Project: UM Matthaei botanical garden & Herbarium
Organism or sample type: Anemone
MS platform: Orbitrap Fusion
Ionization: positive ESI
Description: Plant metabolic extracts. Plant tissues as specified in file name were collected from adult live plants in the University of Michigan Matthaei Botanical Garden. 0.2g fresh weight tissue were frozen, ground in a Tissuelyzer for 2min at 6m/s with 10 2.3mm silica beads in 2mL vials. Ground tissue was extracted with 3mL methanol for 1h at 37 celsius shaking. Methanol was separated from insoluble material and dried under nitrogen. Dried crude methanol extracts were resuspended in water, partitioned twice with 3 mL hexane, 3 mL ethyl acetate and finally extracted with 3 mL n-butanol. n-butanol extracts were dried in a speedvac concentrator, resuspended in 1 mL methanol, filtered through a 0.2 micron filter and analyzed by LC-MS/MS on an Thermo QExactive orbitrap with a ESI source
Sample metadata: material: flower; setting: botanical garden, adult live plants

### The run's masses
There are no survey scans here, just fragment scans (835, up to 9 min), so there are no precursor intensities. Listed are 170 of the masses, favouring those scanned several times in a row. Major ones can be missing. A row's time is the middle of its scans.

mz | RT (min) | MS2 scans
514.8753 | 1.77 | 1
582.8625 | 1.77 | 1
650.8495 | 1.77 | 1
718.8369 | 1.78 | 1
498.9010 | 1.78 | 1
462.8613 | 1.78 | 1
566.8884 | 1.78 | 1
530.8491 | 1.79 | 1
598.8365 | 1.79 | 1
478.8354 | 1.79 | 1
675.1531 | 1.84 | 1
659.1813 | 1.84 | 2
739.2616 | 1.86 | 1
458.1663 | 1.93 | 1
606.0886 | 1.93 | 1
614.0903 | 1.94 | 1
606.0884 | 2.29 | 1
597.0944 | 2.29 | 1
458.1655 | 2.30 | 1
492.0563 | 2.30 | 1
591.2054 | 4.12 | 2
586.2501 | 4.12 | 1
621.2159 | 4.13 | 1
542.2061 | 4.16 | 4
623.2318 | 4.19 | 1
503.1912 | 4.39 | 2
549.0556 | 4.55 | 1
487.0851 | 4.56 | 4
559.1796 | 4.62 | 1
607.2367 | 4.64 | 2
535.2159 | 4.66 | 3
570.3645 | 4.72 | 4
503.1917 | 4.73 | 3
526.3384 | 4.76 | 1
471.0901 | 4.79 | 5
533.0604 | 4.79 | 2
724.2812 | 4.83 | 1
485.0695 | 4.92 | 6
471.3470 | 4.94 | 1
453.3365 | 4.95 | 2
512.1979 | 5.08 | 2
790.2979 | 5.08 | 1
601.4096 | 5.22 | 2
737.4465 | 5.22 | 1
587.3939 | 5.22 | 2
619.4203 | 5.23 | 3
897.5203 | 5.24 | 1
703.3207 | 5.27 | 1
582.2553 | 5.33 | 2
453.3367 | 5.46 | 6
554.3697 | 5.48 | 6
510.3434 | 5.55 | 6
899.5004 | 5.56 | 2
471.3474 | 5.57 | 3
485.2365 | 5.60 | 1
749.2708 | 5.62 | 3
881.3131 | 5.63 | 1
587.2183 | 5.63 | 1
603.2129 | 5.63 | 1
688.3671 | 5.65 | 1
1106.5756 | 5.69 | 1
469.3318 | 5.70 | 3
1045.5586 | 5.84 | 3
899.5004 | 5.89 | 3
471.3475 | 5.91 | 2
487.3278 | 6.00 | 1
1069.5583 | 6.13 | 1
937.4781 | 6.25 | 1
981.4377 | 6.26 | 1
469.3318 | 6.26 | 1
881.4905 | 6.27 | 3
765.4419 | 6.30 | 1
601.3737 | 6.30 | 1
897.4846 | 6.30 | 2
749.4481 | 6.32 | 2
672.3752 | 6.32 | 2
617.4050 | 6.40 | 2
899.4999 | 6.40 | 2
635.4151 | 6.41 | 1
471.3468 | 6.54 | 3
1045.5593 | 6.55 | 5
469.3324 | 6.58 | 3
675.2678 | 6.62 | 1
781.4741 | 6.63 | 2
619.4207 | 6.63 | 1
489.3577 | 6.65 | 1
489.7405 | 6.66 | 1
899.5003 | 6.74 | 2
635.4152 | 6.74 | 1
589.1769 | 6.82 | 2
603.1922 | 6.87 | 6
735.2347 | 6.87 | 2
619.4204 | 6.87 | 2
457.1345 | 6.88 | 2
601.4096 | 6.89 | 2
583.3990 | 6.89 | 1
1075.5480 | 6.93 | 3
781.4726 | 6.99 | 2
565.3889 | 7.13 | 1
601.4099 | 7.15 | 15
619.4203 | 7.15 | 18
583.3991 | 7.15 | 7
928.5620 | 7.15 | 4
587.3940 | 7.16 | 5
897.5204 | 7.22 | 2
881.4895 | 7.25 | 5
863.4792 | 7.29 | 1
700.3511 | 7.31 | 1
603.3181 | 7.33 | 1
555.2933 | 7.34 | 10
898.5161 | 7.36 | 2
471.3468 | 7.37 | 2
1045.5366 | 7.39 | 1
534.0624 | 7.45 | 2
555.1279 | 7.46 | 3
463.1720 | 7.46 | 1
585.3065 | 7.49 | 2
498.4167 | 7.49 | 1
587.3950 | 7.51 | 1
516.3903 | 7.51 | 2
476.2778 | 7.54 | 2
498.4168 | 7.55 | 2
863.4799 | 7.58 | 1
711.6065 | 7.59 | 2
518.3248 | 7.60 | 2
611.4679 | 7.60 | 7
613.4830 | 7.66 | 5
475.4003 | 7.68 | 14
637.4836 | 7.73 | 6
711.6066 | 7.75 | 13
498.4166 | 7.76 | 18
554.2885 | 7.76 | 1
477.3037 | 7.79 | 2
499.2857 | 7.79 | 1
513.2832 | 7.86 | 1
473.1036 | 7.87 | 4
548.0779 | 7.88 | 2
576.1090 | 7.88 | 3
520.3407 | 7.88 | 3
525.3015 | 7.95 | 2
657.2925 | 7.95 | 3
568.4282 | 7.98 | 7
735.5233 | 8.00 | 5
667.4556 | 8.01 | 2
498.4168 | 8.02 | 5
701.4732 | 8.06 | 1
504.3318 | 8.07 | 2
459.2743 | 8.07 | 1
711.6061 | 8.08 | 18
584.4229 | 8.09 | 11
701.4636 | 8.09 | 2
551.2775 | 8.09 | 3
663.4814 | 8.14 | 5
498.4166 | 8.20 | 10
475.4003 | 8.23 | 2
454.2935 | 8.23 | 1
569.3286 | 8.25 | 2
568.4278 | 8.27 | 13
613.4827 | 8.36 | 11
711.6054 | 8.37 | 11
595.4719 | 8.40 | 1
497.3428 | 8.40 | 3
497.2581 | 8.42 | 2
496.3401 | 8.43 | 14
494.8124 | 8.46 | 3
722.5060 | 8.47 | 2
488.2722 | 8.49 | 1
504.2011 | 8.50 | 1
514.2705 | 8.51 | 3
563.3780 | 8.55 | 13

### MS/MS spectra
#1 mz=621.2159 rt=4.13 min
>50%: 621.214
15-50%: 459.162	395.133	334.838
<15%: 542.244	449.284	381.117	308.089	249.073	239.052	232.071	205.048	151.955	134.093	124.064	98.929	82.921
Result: Neutral losses: C6H10O5 to 459.162. [M+Na]+ of C28H38O14; a weak lead is COc1cc(C=CCO)cc(OC)c1OC(CO)C(O)c1cc(OC)c(OC2OC(CO)C(O)C(O)C2O)c(OC)c1 or something close to it. Estimated probability 0.52. Class: Lignan glycosides.
Candidates for C28H38O14 [M+Na]+, with the chance of each:
- COc1cc(C=CCO)cc(OC)c1OC(CO)C(O)c1cc(OC)c(OC2OC(CO)C(O)C(O)C2O)c(OC)c1 0.44
- COc1cc(C(O)C(COC2OC(CO)C(O)C(O)C2O)Oc2c(OC)cc(CC=CO)cc2OC)cc(OC)c1O 0.04
- COc1cc(OC(CO)C(O)c2cc(OC)c(OC3OC(CO)C(O)C(O)C3O)c(OC)c2)c(OC)cc1C=CCO 0.04
- none of these 0.48

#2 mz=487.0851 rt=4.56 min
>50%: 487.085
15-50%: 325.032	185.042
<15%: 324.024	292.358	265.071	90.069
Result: Neutral losses: C6H10O5 to 325.032. [M+Na]+ of C21H20O12; a weak lead is Hyperoside, O=c1c(OC2OC(CO)C(O)C(O)C2O)c(-c2ccc(O)c(O)c2)oc2cc(O)cc(O)c12 or something close to it. Estimated probability 0.65. Class: Flavonoids.

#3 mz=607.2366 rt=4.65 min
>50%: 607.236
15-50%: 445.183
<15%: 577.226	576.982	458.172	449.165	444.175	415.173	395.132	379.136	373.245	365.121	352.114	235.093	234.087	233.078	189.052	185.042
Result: Neutral losses: C6H10O5 to 445.183. [M+Na]+ of C28H40O13; a weak lead is COc1cc(CCCO)cc(OC)c1OC(CO)Cc1cc(OC)c(OC2OC(CO)C(O)C(O)C2O)c(OC)c1 or something close to it. Estimated probability 0.52. Class: Lignan glycosides.

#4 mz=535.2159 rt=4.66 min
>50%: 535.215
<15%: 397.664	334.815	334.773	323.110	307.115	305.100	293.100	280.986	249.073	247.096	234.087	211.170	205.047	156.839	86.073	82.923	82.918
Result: [M+Na]+ of C25H36O11; best candidate, uncertain: COc1cc(C(O)C(CO)Oc2c(OC)cc(CCCO)cc2OC)cc(OC)c1OC(CO)CO. Estimated probability 0.69.
Candidates for C25H36O11 [M+Na]+, with the chance of each:
- COc1cc(C(O)C(CO)Oc2c(OC)cc(CCCO)cc2OC)cc(OC)c1OC(CO)CO 0.69
- none of these 0.31

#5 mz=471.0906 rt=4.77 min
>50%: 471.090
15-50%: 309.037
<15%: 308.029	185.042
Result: Neutral losses: C6H10O5 to 309.037. Likely Kaempferol-3-O-glucoside, O=c1c(OC2OC(CO)C(O)C(O)C2O)c(-c2ccc(O)cc2)oc2cc(O)cc(O)c12 or a close isomer (C21H20O11, [M+Na]+). Estimated probability 0.82. Class: Flavonoids.

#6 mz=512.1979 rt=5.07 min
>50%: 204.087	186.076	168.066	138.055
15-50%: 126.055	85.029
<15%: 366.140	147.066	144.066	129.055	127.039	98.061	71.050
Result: [M+H-H2O]+ of C20H35NO15; a weak lead is globo-H, CC(=O)NC1C(O)OC(CO)C(O)C1OC1OC(CO)C(O)C(O)C1OC1OC(C)C(O)C(O)C1O or something close to it. Estimated probability 0.52. Class: Organooxygen compounds.
Candidates for C20H35NO15 [M+H-H2O]+, with the chance of each:
- globo-H, CC(=O)NC1C(O)OC(CO)C(O)C1OC1OC(CO)C(O)C(O)C1OC1OC(C)C(O)C(O)C1O 0.31
- Glycan Le-X Trisaccharide, CC(=O)NC1C(O)OC(CO)C(OC2OC(CO)C(O)C(O)C2O)C1OC1OC(C)C(O)C(O)C1O 0.08
- Glycan Le-A Trisaccharide, CC(=O)NC1C(O)OC(CO)C(OC2OC(C)C(O)C(O)C2O)C1OC1OC(CO)C(O)C(O)C1O 0.06
- none of these 0.55

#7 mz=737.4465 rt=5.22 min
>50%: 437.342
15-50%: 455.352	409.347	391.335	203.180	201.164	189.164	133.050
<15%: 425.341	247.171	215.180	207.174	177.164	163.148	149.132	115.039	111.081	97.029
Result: [M+H]+ of C40H64O12; a weak lead is CC1(C)CCC2(C(=O)O)CCC3(C)C(=CCC4C5(C)CCC(OC6OCC(O)C(O)C6OC6OCC(O)C(O)C6O)C(C)(CO)C5CCC43C)C2C1 or something close to it. Estimated probability 0.52. Class: Prenol lipids.
Candidates for C40H64O12 [M+H]+, with the chance of each:
- CC1(C)CCC2(C(=O)O)CCC3(C)C(=CCC4C5(C)CCC(OC6OCC(O)C(O)C6OC6OCC(O)C(O)C6O)C(C)(CO)C5CCC43C)C2C1 0.11
- none of these 0.89

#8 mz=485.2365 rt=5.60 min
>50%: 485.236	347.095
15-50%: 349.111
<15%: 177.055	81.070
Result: [M+Na]+ of C22H38O10; a weak lead is Linalool-3-Rutinoside, C=CC(C)(CCC=C(C)C)OC1OC(COC2OC(C)C(O)C(O)C2O)C(O)C(O)C1O or something close to it. Estimated probability 0.51.
Candidates for C22H38O10 [M+Na]+, with the chance of each:
- Linalool-3-Rutinoside, C=CC(C)(CCC=C(C)C)OC1OC(COC2OC(C)C(O)C(O)C2O)C(O)C(O)C1O 0.27
- C=CC(C)(CCC=C(C)C)OC1OC(CO)C(O)C(OC2OC(C)C(O)C(O)C2O)C1O 0.05
- C=CC(C)(CCC=C(C)C)OC1OC(CO)C(O)C(O)C1OC1OC(C)C(O)C(O)C1O 0.04
- none of these 0.64

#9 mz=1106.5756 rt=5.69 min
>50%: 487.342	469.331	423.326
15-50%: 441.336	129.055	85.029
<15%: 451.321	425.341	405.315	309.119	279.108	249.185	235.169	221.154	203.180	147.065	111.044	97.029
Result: [M+NH4]+ of C53H84O23; a weak lead is CC1OC(OC2C(OC3CCC4(C)C(CCC5(C)C4CC=C4C6CC(C)(C(=O)O)CCC6(C(=O)OC6OC(COC7OC(CO)C(O)C(O)C7O)C(O)C(O)C6O)CCC45C)C3(C)C)OCC(O)C2O)C(O)C(O)C1O or something close to it. Estimated probability 0.51. Class: Prenol lipids.

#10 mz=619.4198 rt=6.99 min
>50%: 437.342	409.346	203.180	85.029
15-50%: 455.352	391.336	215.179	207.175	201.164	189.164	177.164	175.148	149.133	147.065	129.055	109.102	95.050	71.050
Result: [M+H]+ of C36H58O8; a weak lead is CC1OC(OC2CCC3(C)C(CCC4(C)C3CC=C3C5CC(C)(C)CCC5(C(=O)O)CCC34C)C2(C)CO)C(O)C(O)C1O or something close to it. Estimated probability 0.51. Class: Prenol lipids.
Candidates for C36H58O8 [M+H]+, with the chance of each:
- CC1OC(OC2CCC3(C)C(CCC4(C)C3CC=C3C5CC(C)(C)CCC5(C(=O)O)CCC34C)C2(C)CO)C(O)C(O)C1O 0.08
- CC1OC(OC(=O)C23CCC(C)(C)CC2C2=CCC4C5(C)CCC(O)C(C)(CO)C5CCC4(C)C2(C)CC3)C(O)C(O)C1O (in silico) 0.06
- CC(O)C(O)C(O)C(O)C1OCC2(C)C(CCC3(C)C2CCC2(C)C3CC=C3C4CC(C)(C)CCC4(C(=O)O)CCC32C)O1 0.05
- none of these 0.81

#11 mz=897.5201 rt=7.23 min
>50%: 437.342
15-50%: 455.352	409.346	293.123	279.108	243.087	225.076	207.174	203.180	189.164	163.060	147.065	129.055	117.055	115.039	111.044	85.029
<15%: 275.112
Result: [M+H]+ of C47H76O16; a weak lead is CC1OC(OC2C(O)C(C)OC(OC3C(OC4CCC5(C)C(CCC6(C)C5CC=C5C7CC(C)(C)CCC7(C(=O)O)CCC56C)C4(C)CO)OCC(O)C3O)C2O)C(O)C(O)C1O or something close to it. Estimated probability 0.52. Class: Prenol lipids.
Candidates for C47H76O16 [M+H]+, with the chance of each:
- CC1OC(OC2C(O)C(C)OC(OC3C(OC4CCC5(C)C(CCC6(C)C5CC=C5C7CC(C)(C)CCC7(C(=O)O)CCC56C)C4(C)CO)OCC(O)C3O)C2O)C(O)C(O)C1O 0.24
- none of these 0.76

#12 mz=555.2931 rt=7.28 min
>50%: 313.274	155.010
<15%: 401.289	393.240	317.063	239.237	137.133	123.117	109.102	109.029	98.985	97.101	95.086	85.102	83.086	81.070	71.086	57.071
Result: Probably LPI 16:0, C25H49O12P, as [M+H-H2O]+. Estimated probability 0.72.

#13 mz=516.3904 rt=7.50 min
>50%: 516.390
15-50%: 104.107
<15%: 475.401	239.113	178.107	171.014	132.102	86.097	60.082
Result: [M+H]+ of C28H53NO7; a weak lead is LDGCC 18:1, CCCCCCCCC=CCCCCCCCC(=O)OCC(O)COC(OCC[N+](C)(C)C)C(=O)[O-] or something close to it. Estimated probability 0.63.

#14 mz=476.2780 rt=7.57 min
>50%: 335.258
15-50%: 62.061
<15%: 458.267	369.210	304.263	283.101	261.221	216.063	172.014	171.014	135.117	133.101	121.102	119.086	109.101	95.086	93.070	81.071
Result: lysophosphatidylethanolamine; LPE 18:3; C23H42NO7P; [M+H]+. The chain is known only by its carbons and double bonds.

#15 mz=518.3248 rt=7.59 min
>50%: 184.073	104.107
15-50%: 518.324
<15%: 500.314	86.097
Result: Fragments are those of a lysophosphatidylcholine. Mass fits LPC 18:3, C26H48NO7P, as [M+H]+.

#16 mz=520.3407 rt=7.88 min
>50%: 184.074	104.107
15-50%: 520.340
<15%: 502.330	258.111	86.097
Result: [M+H]+ of LPC 18:2, C26H50NO7P (rule-based lipid annotation). The chain is known only by its carbons and double bonds.

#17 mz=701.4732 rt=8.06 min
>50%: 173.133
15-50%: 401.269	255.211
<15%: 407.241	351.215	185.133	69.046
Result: [M+H]+ of C45H64O6; a weak lead is CC(C)c1ccc2c(c1)CCC1C(C)(C(=O)OCC(CO)(CO)COC(=O)C3(C)CCCC4(C)c5ccc(C(C)C)cc5CCC34)CCCC21C or something close to it. Estimated probability 0.51. Class: Prenol lipids.
Candidates for C45H64O6 [M+H]+, with the chance of each:
- CC(C)c1ccc2c(c1)CCC1C(C)(C(=O)OCC(CO)(CO)COC(=O)C3(C)CCCC4(C)c5ccc(C(C)C)cc5CCC34)CCCC21C 0.30
- CC(C)c1ccc2c(c1)CCC1CC(C)(C(=O)OCC(CO)(CO)COC(=O)C3(C)CCC4(C)c5ccc(C(C)C)cc5CCC4C3)CCC21C 0.08
- CC(C)c1ccc2c(c1)CCC1C(C)C(C(=O)OCC(CO)(CO)COC(=O)C3(C)CCCC4(C)c5ccc(C(C)C)cc5CCC34)CCC21C 0.04
- none of these 0.58

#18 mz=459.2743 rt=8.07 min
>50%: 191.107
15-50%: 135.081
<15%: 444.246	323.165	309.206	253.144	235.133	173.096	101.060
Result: Likely CCCCOCCOCC(O)COc1ccc(C(C)(C)c2ccc(OCC3CO3)cc2)cc1 (C27H38O6, [M+H]+). Estimated probability 0.70. Class: Benzene and substituted derivatives.
Candidates for C27H38O6 [M+H]+, with the chance of each:
- CCCCOCCOCC(O)COc1ccc(C(C)(C)c2ccc(OCC3CO3)cc2)cc1 0.70
- none of these 0.30

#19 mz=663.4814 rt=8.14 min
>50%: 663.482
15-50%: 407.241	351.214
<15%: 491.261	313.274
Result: [M+Na]+ of C37H68O8; a weak lead is CCCCCC(O)C=CC1C(O)CC(O)C1CCCCCCC(=O)OCC(O)COC(=O)CCCCCCCCCCC(C)C or something close to it. Estimated probability 0.51.

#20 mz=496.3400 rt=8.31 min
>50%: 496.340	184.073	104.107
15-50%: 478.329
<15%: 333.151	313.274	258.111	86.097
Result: Lipid: LPC 16:0 (C24H50NO7P, [M+H]+).

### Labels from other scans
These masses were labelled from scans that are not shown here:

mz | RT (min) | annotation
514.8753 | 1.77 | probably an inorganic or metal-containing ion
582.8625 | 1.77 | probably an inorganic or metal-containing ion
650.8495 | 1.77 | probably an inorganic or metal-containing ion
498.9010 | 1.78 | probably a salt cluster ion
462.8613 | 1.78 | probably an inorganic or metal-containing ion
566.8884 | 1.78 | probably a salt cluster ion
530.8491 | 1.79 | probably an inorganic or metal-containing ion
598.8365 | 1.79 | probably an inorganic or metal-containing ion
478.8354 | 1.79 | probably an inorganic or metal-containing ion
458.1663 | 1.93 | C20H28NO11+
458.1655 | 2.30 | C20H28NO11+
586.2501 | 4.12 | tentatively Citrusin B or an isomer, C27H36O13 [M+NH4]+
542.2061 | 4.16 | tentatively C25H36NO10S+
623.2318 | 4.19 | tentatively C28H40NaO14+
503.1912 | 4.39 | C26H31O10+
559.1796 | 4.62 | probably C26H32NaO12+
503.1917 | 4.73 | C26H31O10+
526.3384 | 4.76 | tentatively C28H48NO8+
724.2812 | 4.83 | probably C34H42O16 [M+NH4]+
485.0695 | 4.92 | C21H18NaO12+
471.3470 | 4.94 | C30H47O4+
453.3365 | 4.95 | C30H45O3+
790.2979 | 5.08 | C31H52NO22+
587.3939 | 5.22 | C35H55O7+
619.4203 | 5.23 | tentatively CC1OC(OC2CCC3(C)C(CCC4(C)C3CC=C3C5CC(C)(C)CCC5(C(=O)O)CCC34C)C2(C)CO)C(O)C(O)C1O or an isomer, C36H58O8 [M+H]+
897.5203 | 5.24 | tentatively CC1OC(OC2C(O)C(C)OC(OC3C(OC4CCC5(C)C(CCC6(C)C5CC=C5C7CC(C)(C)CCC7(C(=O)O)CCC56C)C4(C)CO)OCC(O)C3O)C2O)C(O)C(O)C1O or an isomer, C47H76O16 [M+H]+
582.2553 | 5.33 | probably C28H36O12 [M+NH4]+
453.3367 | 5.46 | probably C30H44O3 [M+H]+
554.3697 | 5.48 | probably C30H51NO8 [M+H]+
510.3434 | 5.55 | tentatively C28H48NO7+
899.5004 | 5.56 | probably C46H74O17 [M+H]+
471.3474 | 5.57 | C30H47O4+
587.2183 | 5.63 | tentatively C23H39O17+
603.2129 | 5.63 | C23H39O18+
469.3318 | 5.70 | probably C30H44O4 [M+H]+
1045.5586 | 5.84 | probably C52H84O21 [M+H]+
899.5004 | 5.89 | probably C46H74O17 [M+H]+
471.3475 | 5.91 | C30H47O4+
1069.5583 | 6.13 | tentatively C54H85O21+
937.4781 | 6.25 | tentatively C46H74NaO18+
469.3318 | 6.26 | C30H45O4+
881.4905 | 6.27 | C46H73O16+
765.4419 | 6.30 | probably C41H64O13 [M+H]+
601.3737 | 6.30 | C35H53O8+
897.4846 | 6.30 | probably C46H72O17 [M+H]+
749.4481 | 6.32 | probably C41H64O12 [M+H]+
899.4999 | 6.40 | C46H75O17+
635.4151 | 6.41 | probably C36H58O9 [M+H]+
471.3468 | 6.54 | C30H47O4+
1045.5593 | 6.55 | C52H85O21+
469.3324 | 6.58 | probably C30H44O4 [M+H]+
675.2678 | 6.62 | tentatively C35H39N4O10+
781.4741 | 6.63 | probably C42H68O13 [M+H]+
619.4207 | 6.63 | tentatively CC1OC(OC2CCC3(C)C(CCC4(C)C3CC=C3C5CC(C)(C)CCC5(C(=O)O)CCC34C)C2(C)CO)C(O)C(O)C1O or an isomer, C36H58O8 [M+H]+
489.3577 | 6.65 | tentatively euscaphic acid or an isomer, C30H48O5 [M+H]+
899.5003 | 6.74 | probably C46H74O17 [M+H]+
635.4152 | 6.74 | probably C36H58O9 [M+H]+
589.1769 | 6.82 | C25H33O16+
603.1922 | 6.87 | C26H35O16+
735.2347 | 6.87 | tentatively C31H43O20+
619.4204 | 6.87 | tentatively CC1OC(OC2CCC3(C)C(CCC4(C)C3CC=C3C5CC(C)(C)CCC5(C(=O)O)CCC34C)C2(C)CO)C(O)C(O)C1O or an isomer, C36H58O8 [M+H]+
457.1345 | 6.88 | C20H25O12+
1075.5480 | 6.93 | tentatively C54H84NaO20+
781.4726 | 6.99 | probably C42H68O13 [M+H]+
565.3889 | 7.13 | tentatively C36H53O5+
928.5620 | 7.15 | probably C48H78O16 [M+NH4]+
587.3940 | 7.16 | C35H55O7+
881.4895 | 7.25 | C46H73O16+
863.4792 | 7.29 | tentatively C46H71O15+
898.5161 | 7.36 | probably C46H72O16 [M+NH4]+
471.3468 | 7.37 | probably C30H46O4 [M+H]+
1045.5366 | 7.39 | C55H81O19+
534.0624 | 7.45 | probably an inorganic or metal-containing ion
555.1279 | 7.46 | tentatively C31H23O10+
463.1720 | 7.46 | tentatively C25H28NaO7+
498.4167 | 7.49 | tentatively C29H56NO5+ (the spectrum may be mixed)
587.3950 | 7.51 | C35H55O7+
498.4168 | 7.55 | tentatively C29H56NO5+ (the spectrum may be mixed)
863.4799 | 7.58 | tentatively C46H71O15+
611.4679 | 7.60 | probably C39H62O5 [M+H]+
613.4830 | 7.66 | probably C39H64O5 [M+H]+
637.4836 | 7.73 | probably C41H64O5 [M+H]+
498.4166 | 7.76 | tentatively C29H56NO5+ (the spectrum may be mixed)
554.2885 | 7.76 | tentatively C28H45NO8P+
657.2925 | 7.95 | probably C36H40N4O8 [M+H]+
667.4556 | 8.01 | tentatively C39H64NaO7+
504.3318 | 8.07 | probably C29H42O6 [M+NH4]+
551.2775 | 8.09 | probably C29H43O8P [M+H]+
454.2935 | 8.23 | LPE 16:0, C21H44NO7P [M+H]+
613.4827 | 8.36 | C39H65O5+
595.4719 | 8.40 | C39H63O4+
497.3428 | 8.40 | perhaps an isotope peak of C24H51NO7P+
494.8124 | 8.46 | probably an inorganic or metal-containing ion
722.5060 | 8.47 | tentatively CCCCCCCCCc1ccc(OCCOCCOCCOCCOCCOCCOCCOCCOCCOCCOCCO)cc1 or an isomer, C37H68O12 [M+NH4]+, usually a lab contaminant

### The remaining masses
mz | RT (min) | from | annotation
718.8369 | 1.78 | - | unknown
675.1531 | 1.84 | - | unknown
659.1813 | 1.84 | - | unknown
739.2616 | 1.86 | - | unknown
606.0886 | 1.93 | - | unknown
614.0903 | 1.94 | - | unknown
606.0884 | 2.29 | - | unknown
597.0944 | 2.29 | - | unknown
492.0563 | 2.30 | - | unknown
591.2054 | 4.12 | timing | probably [M+Na]+ of the molecule that gives 586.2501 (tentatively Citrusin B or an isomer)
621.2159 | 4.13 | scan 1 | tentatively COc1cc(C=CCO)cc(OC)c1OC(CO)C(O)c1cc(OC)c(OC2OC(CO)C(O)C(O)C2O)c(OC)c1 or an isomer, C28H38O14 [M+Na]+
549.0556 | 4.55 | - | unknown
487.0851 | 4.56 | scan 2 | tentatively Hyperoside or an isomer, C21H20O12 [M+Na]+
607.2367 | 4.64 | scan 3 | tentatively COc1cc(CCCO)cc(OC)c1OC(CO)Cc1cc(OC)c(OC2OC(CO)C(O)C(O)C2O)c(OC)c1 or an isomer, C28H40O13 [M+Na]+
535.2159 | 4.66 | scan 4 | tentatively COc1cc(C(O)C(CO)Oc2c(OC)cc(CCCO)cc2OC)cc(OC)c1OC(CO)CO, C25H36O11 [M+Na]+
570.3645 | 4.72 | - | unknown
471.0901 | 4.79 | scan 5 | likely Kaempferol-3-O-glucoside or an isomer, C21H20O11 [M+Na]+
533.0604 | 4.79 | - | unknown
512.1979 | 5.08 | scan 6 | tentatively globo-H or an isomer, C20H35NO15 [M+H-H2O]+
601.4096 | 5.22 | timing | probably [M+H-H2O]+ of the molecule that gives 619.4203 (C36H58O8)
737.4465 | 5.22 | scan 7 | tentatively CC1(C)CCC2(C(=O)O)CCC3(C)C(=CCC4C5(C)CCC(OC6OCC(O)C(O)C6OC6OCC(O)C(O)C6O)C(C)(CO)C5CCC43C)C2C1 or an isomer, C40H64O12 [M+H]+
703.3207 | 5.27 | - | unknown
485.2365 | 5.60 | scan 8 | tentatively Linalool-3-Rutinoside or an isomer, C22H38O10 [M+Na]+
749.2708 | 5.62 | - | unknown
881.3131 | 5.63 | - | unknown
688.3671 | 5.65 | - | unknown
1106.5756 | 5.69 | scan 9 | tentatively CC1OC(OC2C(OC3CCC4(C)C(CCC5(C)C4CC=C4C6CC(C)(C(=O)O)CCC6(C(=O)OC6OC(COC7OC(CO)C(O)C(O)C7O)C(O)C(O)C6O)CCC45C)C3(C)C)OCC(O)C2O)C(O)C(O)C1O or an isomer, C53H84O23 [M+NH4]+
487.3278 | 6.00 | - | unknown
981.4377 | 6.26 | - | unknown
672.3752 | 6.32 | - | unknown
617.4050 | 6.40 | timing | probably [M+H-H2O]+ of the molecule that gives 635.4151 (C36H58O9)
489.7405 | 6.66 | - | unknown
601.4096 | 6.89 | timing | probably [M+H-H2O]+ of the molecule that gives 619.4204 (C36H58O8)
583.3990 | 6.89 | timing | probably [M+H-2H2O]+ of the molecule that gives 619.4204 (C36H58O8)
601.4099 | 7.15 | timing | probably [M+H-H2O]+ of the molecule that gives 619.4203 (C36H58O8)
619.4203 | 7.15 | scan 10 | tentatively CC1OC(OC2CCC3(C)C(CCC4(C)C3CC=C3C5CC(C)(C)CCC5(C(=O)O)CCC34C)C2(C)CO)C(O)C(O)C1O or an isomer, C36H58O8 [M+H]+
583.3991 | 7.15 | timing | probably [M+H-2H2O]+ of the molecule that gives 619.4203 (C36H58O8)
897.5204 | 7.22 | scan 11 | tentatively CC1OC(OC2C(O)C(C)OC(OC3C(OC4CCC5(C)C(CCC6(C)C5CC=C5C7CC(C)(C)CCC7(C(=O)O)CCC56C)C4(C)CO)OCC(O)C3O)C2O)C(O)C(O)C1O or an isomer, C47H76O16 [M+H]+
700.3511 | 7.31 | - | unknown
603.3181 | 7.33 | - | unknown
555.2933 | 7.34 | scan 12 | likely LPI 16:0, C25H49O12P [M+H-H2O]+
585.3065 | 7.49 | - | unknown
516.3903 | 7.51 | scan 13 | tentatively LDGCC 18:1 or an isomer, C28H53NO7 [M+H]+
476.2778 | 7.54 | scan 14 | LPE 18:3, C23H42NO7P [M+H]+
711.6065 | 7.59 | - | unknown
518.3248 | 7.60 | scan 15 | LPC 18:3, C26H48NO7P [M+H]+
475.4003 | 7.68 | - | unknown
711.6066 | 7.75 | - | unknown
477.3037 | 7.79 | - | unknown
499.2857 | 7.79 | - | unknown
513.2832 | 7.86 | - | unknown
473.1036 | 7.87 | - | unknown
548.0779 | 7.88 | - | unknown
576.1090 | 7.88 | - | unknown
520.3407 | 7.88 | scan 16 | LPC 18:2, C26H50NO7P [M+H]+
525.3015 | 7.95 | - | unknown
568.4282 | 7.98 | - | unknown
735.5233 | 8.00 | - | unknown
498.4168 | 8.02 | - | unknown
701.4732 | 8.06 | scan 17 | tentatively CC(C)c1ccc2c(c1)CCC1C(C)(C(=O)OCC(CO)(CO)COC(=O)C3(C)CCCC4(C)c5ccc(C(C)C)cc5CCC34)CCCC21C or an isomer, C45H64O6 [M+H]+
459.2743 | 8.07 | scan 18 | likely CCCCOCCOCC(O)COc1ccc(C(C)(C)c2ccc(OCC3CO3)cc2)cc1, C27H38O6 [M+H]+, usually a lab contaminant
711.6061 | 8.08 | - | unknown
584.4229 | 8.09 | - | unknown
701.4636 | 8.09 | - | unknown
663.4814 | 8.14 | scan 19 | tentatively CCCCCC(O)C=CC1C(O)CC(O)C1CCCCCCC(=O)OCC(O)COC(=O)CCCCCCCCCCC(C)C or an isomer, C37H68O8 [M+Na]+
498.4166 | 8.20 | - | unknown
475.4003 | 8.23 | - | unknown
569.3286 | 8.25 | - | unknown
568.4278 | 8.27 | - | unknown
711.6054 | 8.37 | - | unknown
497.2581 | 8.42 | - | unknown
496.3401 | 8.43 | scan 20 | LPC 16:0, C24H50NO7P [M+H]+
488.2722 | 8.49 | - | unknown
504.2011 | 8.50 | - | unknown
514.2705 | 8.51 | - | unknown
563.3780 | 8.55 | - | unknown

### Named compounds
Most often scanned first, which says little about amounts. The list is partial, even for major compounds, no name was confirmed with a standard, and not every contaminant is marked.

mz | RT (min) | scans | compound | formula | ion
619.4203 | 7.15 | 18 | tentatively CC1OC(OC2CCC3(C)C(CCC4(C)C3CC=C3C5CC(C)(C)CCC5(C(=O)O)CCC34C)C2(C)CO)C(O)C(O)C1O or an isomer | C36H58O8 | [M+H]+
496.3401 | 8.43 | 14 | LPC 16:0 | C24H50NO7P | [M+H]+
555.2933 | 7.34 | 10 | likely LPI 16:0 | C25H49O12P | [M+H-H2O]+
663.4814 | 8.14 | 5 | tentatively CCCCCC(O)C=CC1C(O)CC(O)C1CCCCCCC(=O)OCC(O)COC(=O)CCCCCCCCCCC(C)C or an isomer | C37H68O8 | [M+Na]+
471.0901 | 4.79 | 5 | likely Kaempferol-3-O-glucoside or an isomer | C21H20O11 | [M+Na]+
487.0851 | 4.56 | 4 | tentatively Hyperoside or an isomer | C21H20O12 | [M+Na]+
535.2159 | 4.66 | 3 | tentatively COc1cc(C(O)C(CO)Oc2c(OC)cc(CCCO)cc2OC)cc(OC)c1OC(CO)CO | C25H36O11 | [M+Na]+
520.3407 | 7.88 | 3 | LPC 18:2 | C26H50NO7P | [M+H]+
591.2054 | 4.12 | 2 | tentatively Citrusin B or an isomer | C27H36O13 | probably [M+Na]+
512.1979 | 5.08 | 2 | tentatively globo-H or an isomer | C20H35NO15 | [M+H-H2O]+
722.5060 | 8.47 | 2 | tentatively CCCCCCCCCc1ccc(OCCOCCOCCOCCOCCOCCOCCOCCOCCOCCOCCO)cc1 or an isomer, usually a lab contaminant | C37H68O12 | [M+NH4]+
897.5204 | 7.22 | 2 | tentatively CC1OC(OC2C(O)C(C)OC(OC3C(OC4CCC5(C)C(CCC6(C)C5CC=C5C7CC(C)(C)CCC7(C(=O)O)CCC56C)C4(C)CO)OCC(O)C3O)C2O)C(O)C(O)C1O or an isomer | C47H76O16 | [M+H]+
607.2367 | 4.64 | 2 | tentatively COc1cc(CCCO)cc(OC)c1OC(CO)Cc1cc(OC)c(OC2OC(CO)C(O)C(O)C2O)c(OC)c1 or an isomer | C28H40O13 | [M+Na]+
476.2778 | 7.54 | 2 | LPE 18:3 | C23H42NO7P | [M+H]+
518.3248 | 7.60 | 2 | LPC 18:3 | C26H48NO7P | [M+H]+
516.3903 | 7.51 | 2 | tentatively LDGCC 18:1 or an isomer | C28H53NO7 | [M+H]+
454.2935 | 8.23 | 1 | LPE 16:0 | C21H44NO7P | [M+H]+
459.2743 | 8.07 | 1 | likely CCCCOCCOCC(O)COc1ccc(C(C)(C)c2ccc(OCC3CO3)cc2)cc1, usually a lab contaminant | C27H38O6 | [M+H]+
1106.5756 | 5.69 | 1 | tentatively CC1OC(OC2C(OC3CCC4(C)C(CCC5(C)C4CC=C4C6CC(C)(C(=O)O)CCC6(C(=O)OC6OC(COC7OC(CO)C(O)C(O)C7O)C(O)C(O)C6O)CCC45C)C3(C)C)OCC(O)C2O)C(O)C(O)C1O or an isomer | C53H84O23 | [M+NH4]+
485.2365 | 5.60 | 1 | tentatively Linalool-3-Rutinoside or an isomer | C22H38O10 | [M+Na]+
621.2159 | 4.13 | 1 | tentatively COc1cc(C=CCO)cc(OC)c1OC(CO)C(O)c1cc(OC)c(OC2OC(CO)C(O)C(O)C2O)c(OC)c1 or an isomer | C28H38O14 | [M+Na]+
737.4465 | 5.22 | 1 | tentatively CC1(C)CCC2(C(=O)O)CCC3(C)C(=CCC4C5(C)CCC(OC6OCC(O)C(O)C6OC6OCC(O)C(O)C6O)C(C)(CO)C5CCC43C)C2C1 or an isomer | C40H64O12 | [M+H]+
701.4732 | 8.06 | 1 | tentatively CC(C)c1ccc2c(c1)CCC1C(C)(C(=O)OCC(CO)(CO)COC(=O)C3(C)CCCC4(C)c5ccc(C(C)C)cc5CCC34)CCCC21C or an isomer | C45H64O6 | [M+H]+
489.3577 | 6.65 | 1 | tentatively euscaphic acid or an isomer | C30H48O5 | [M+H]+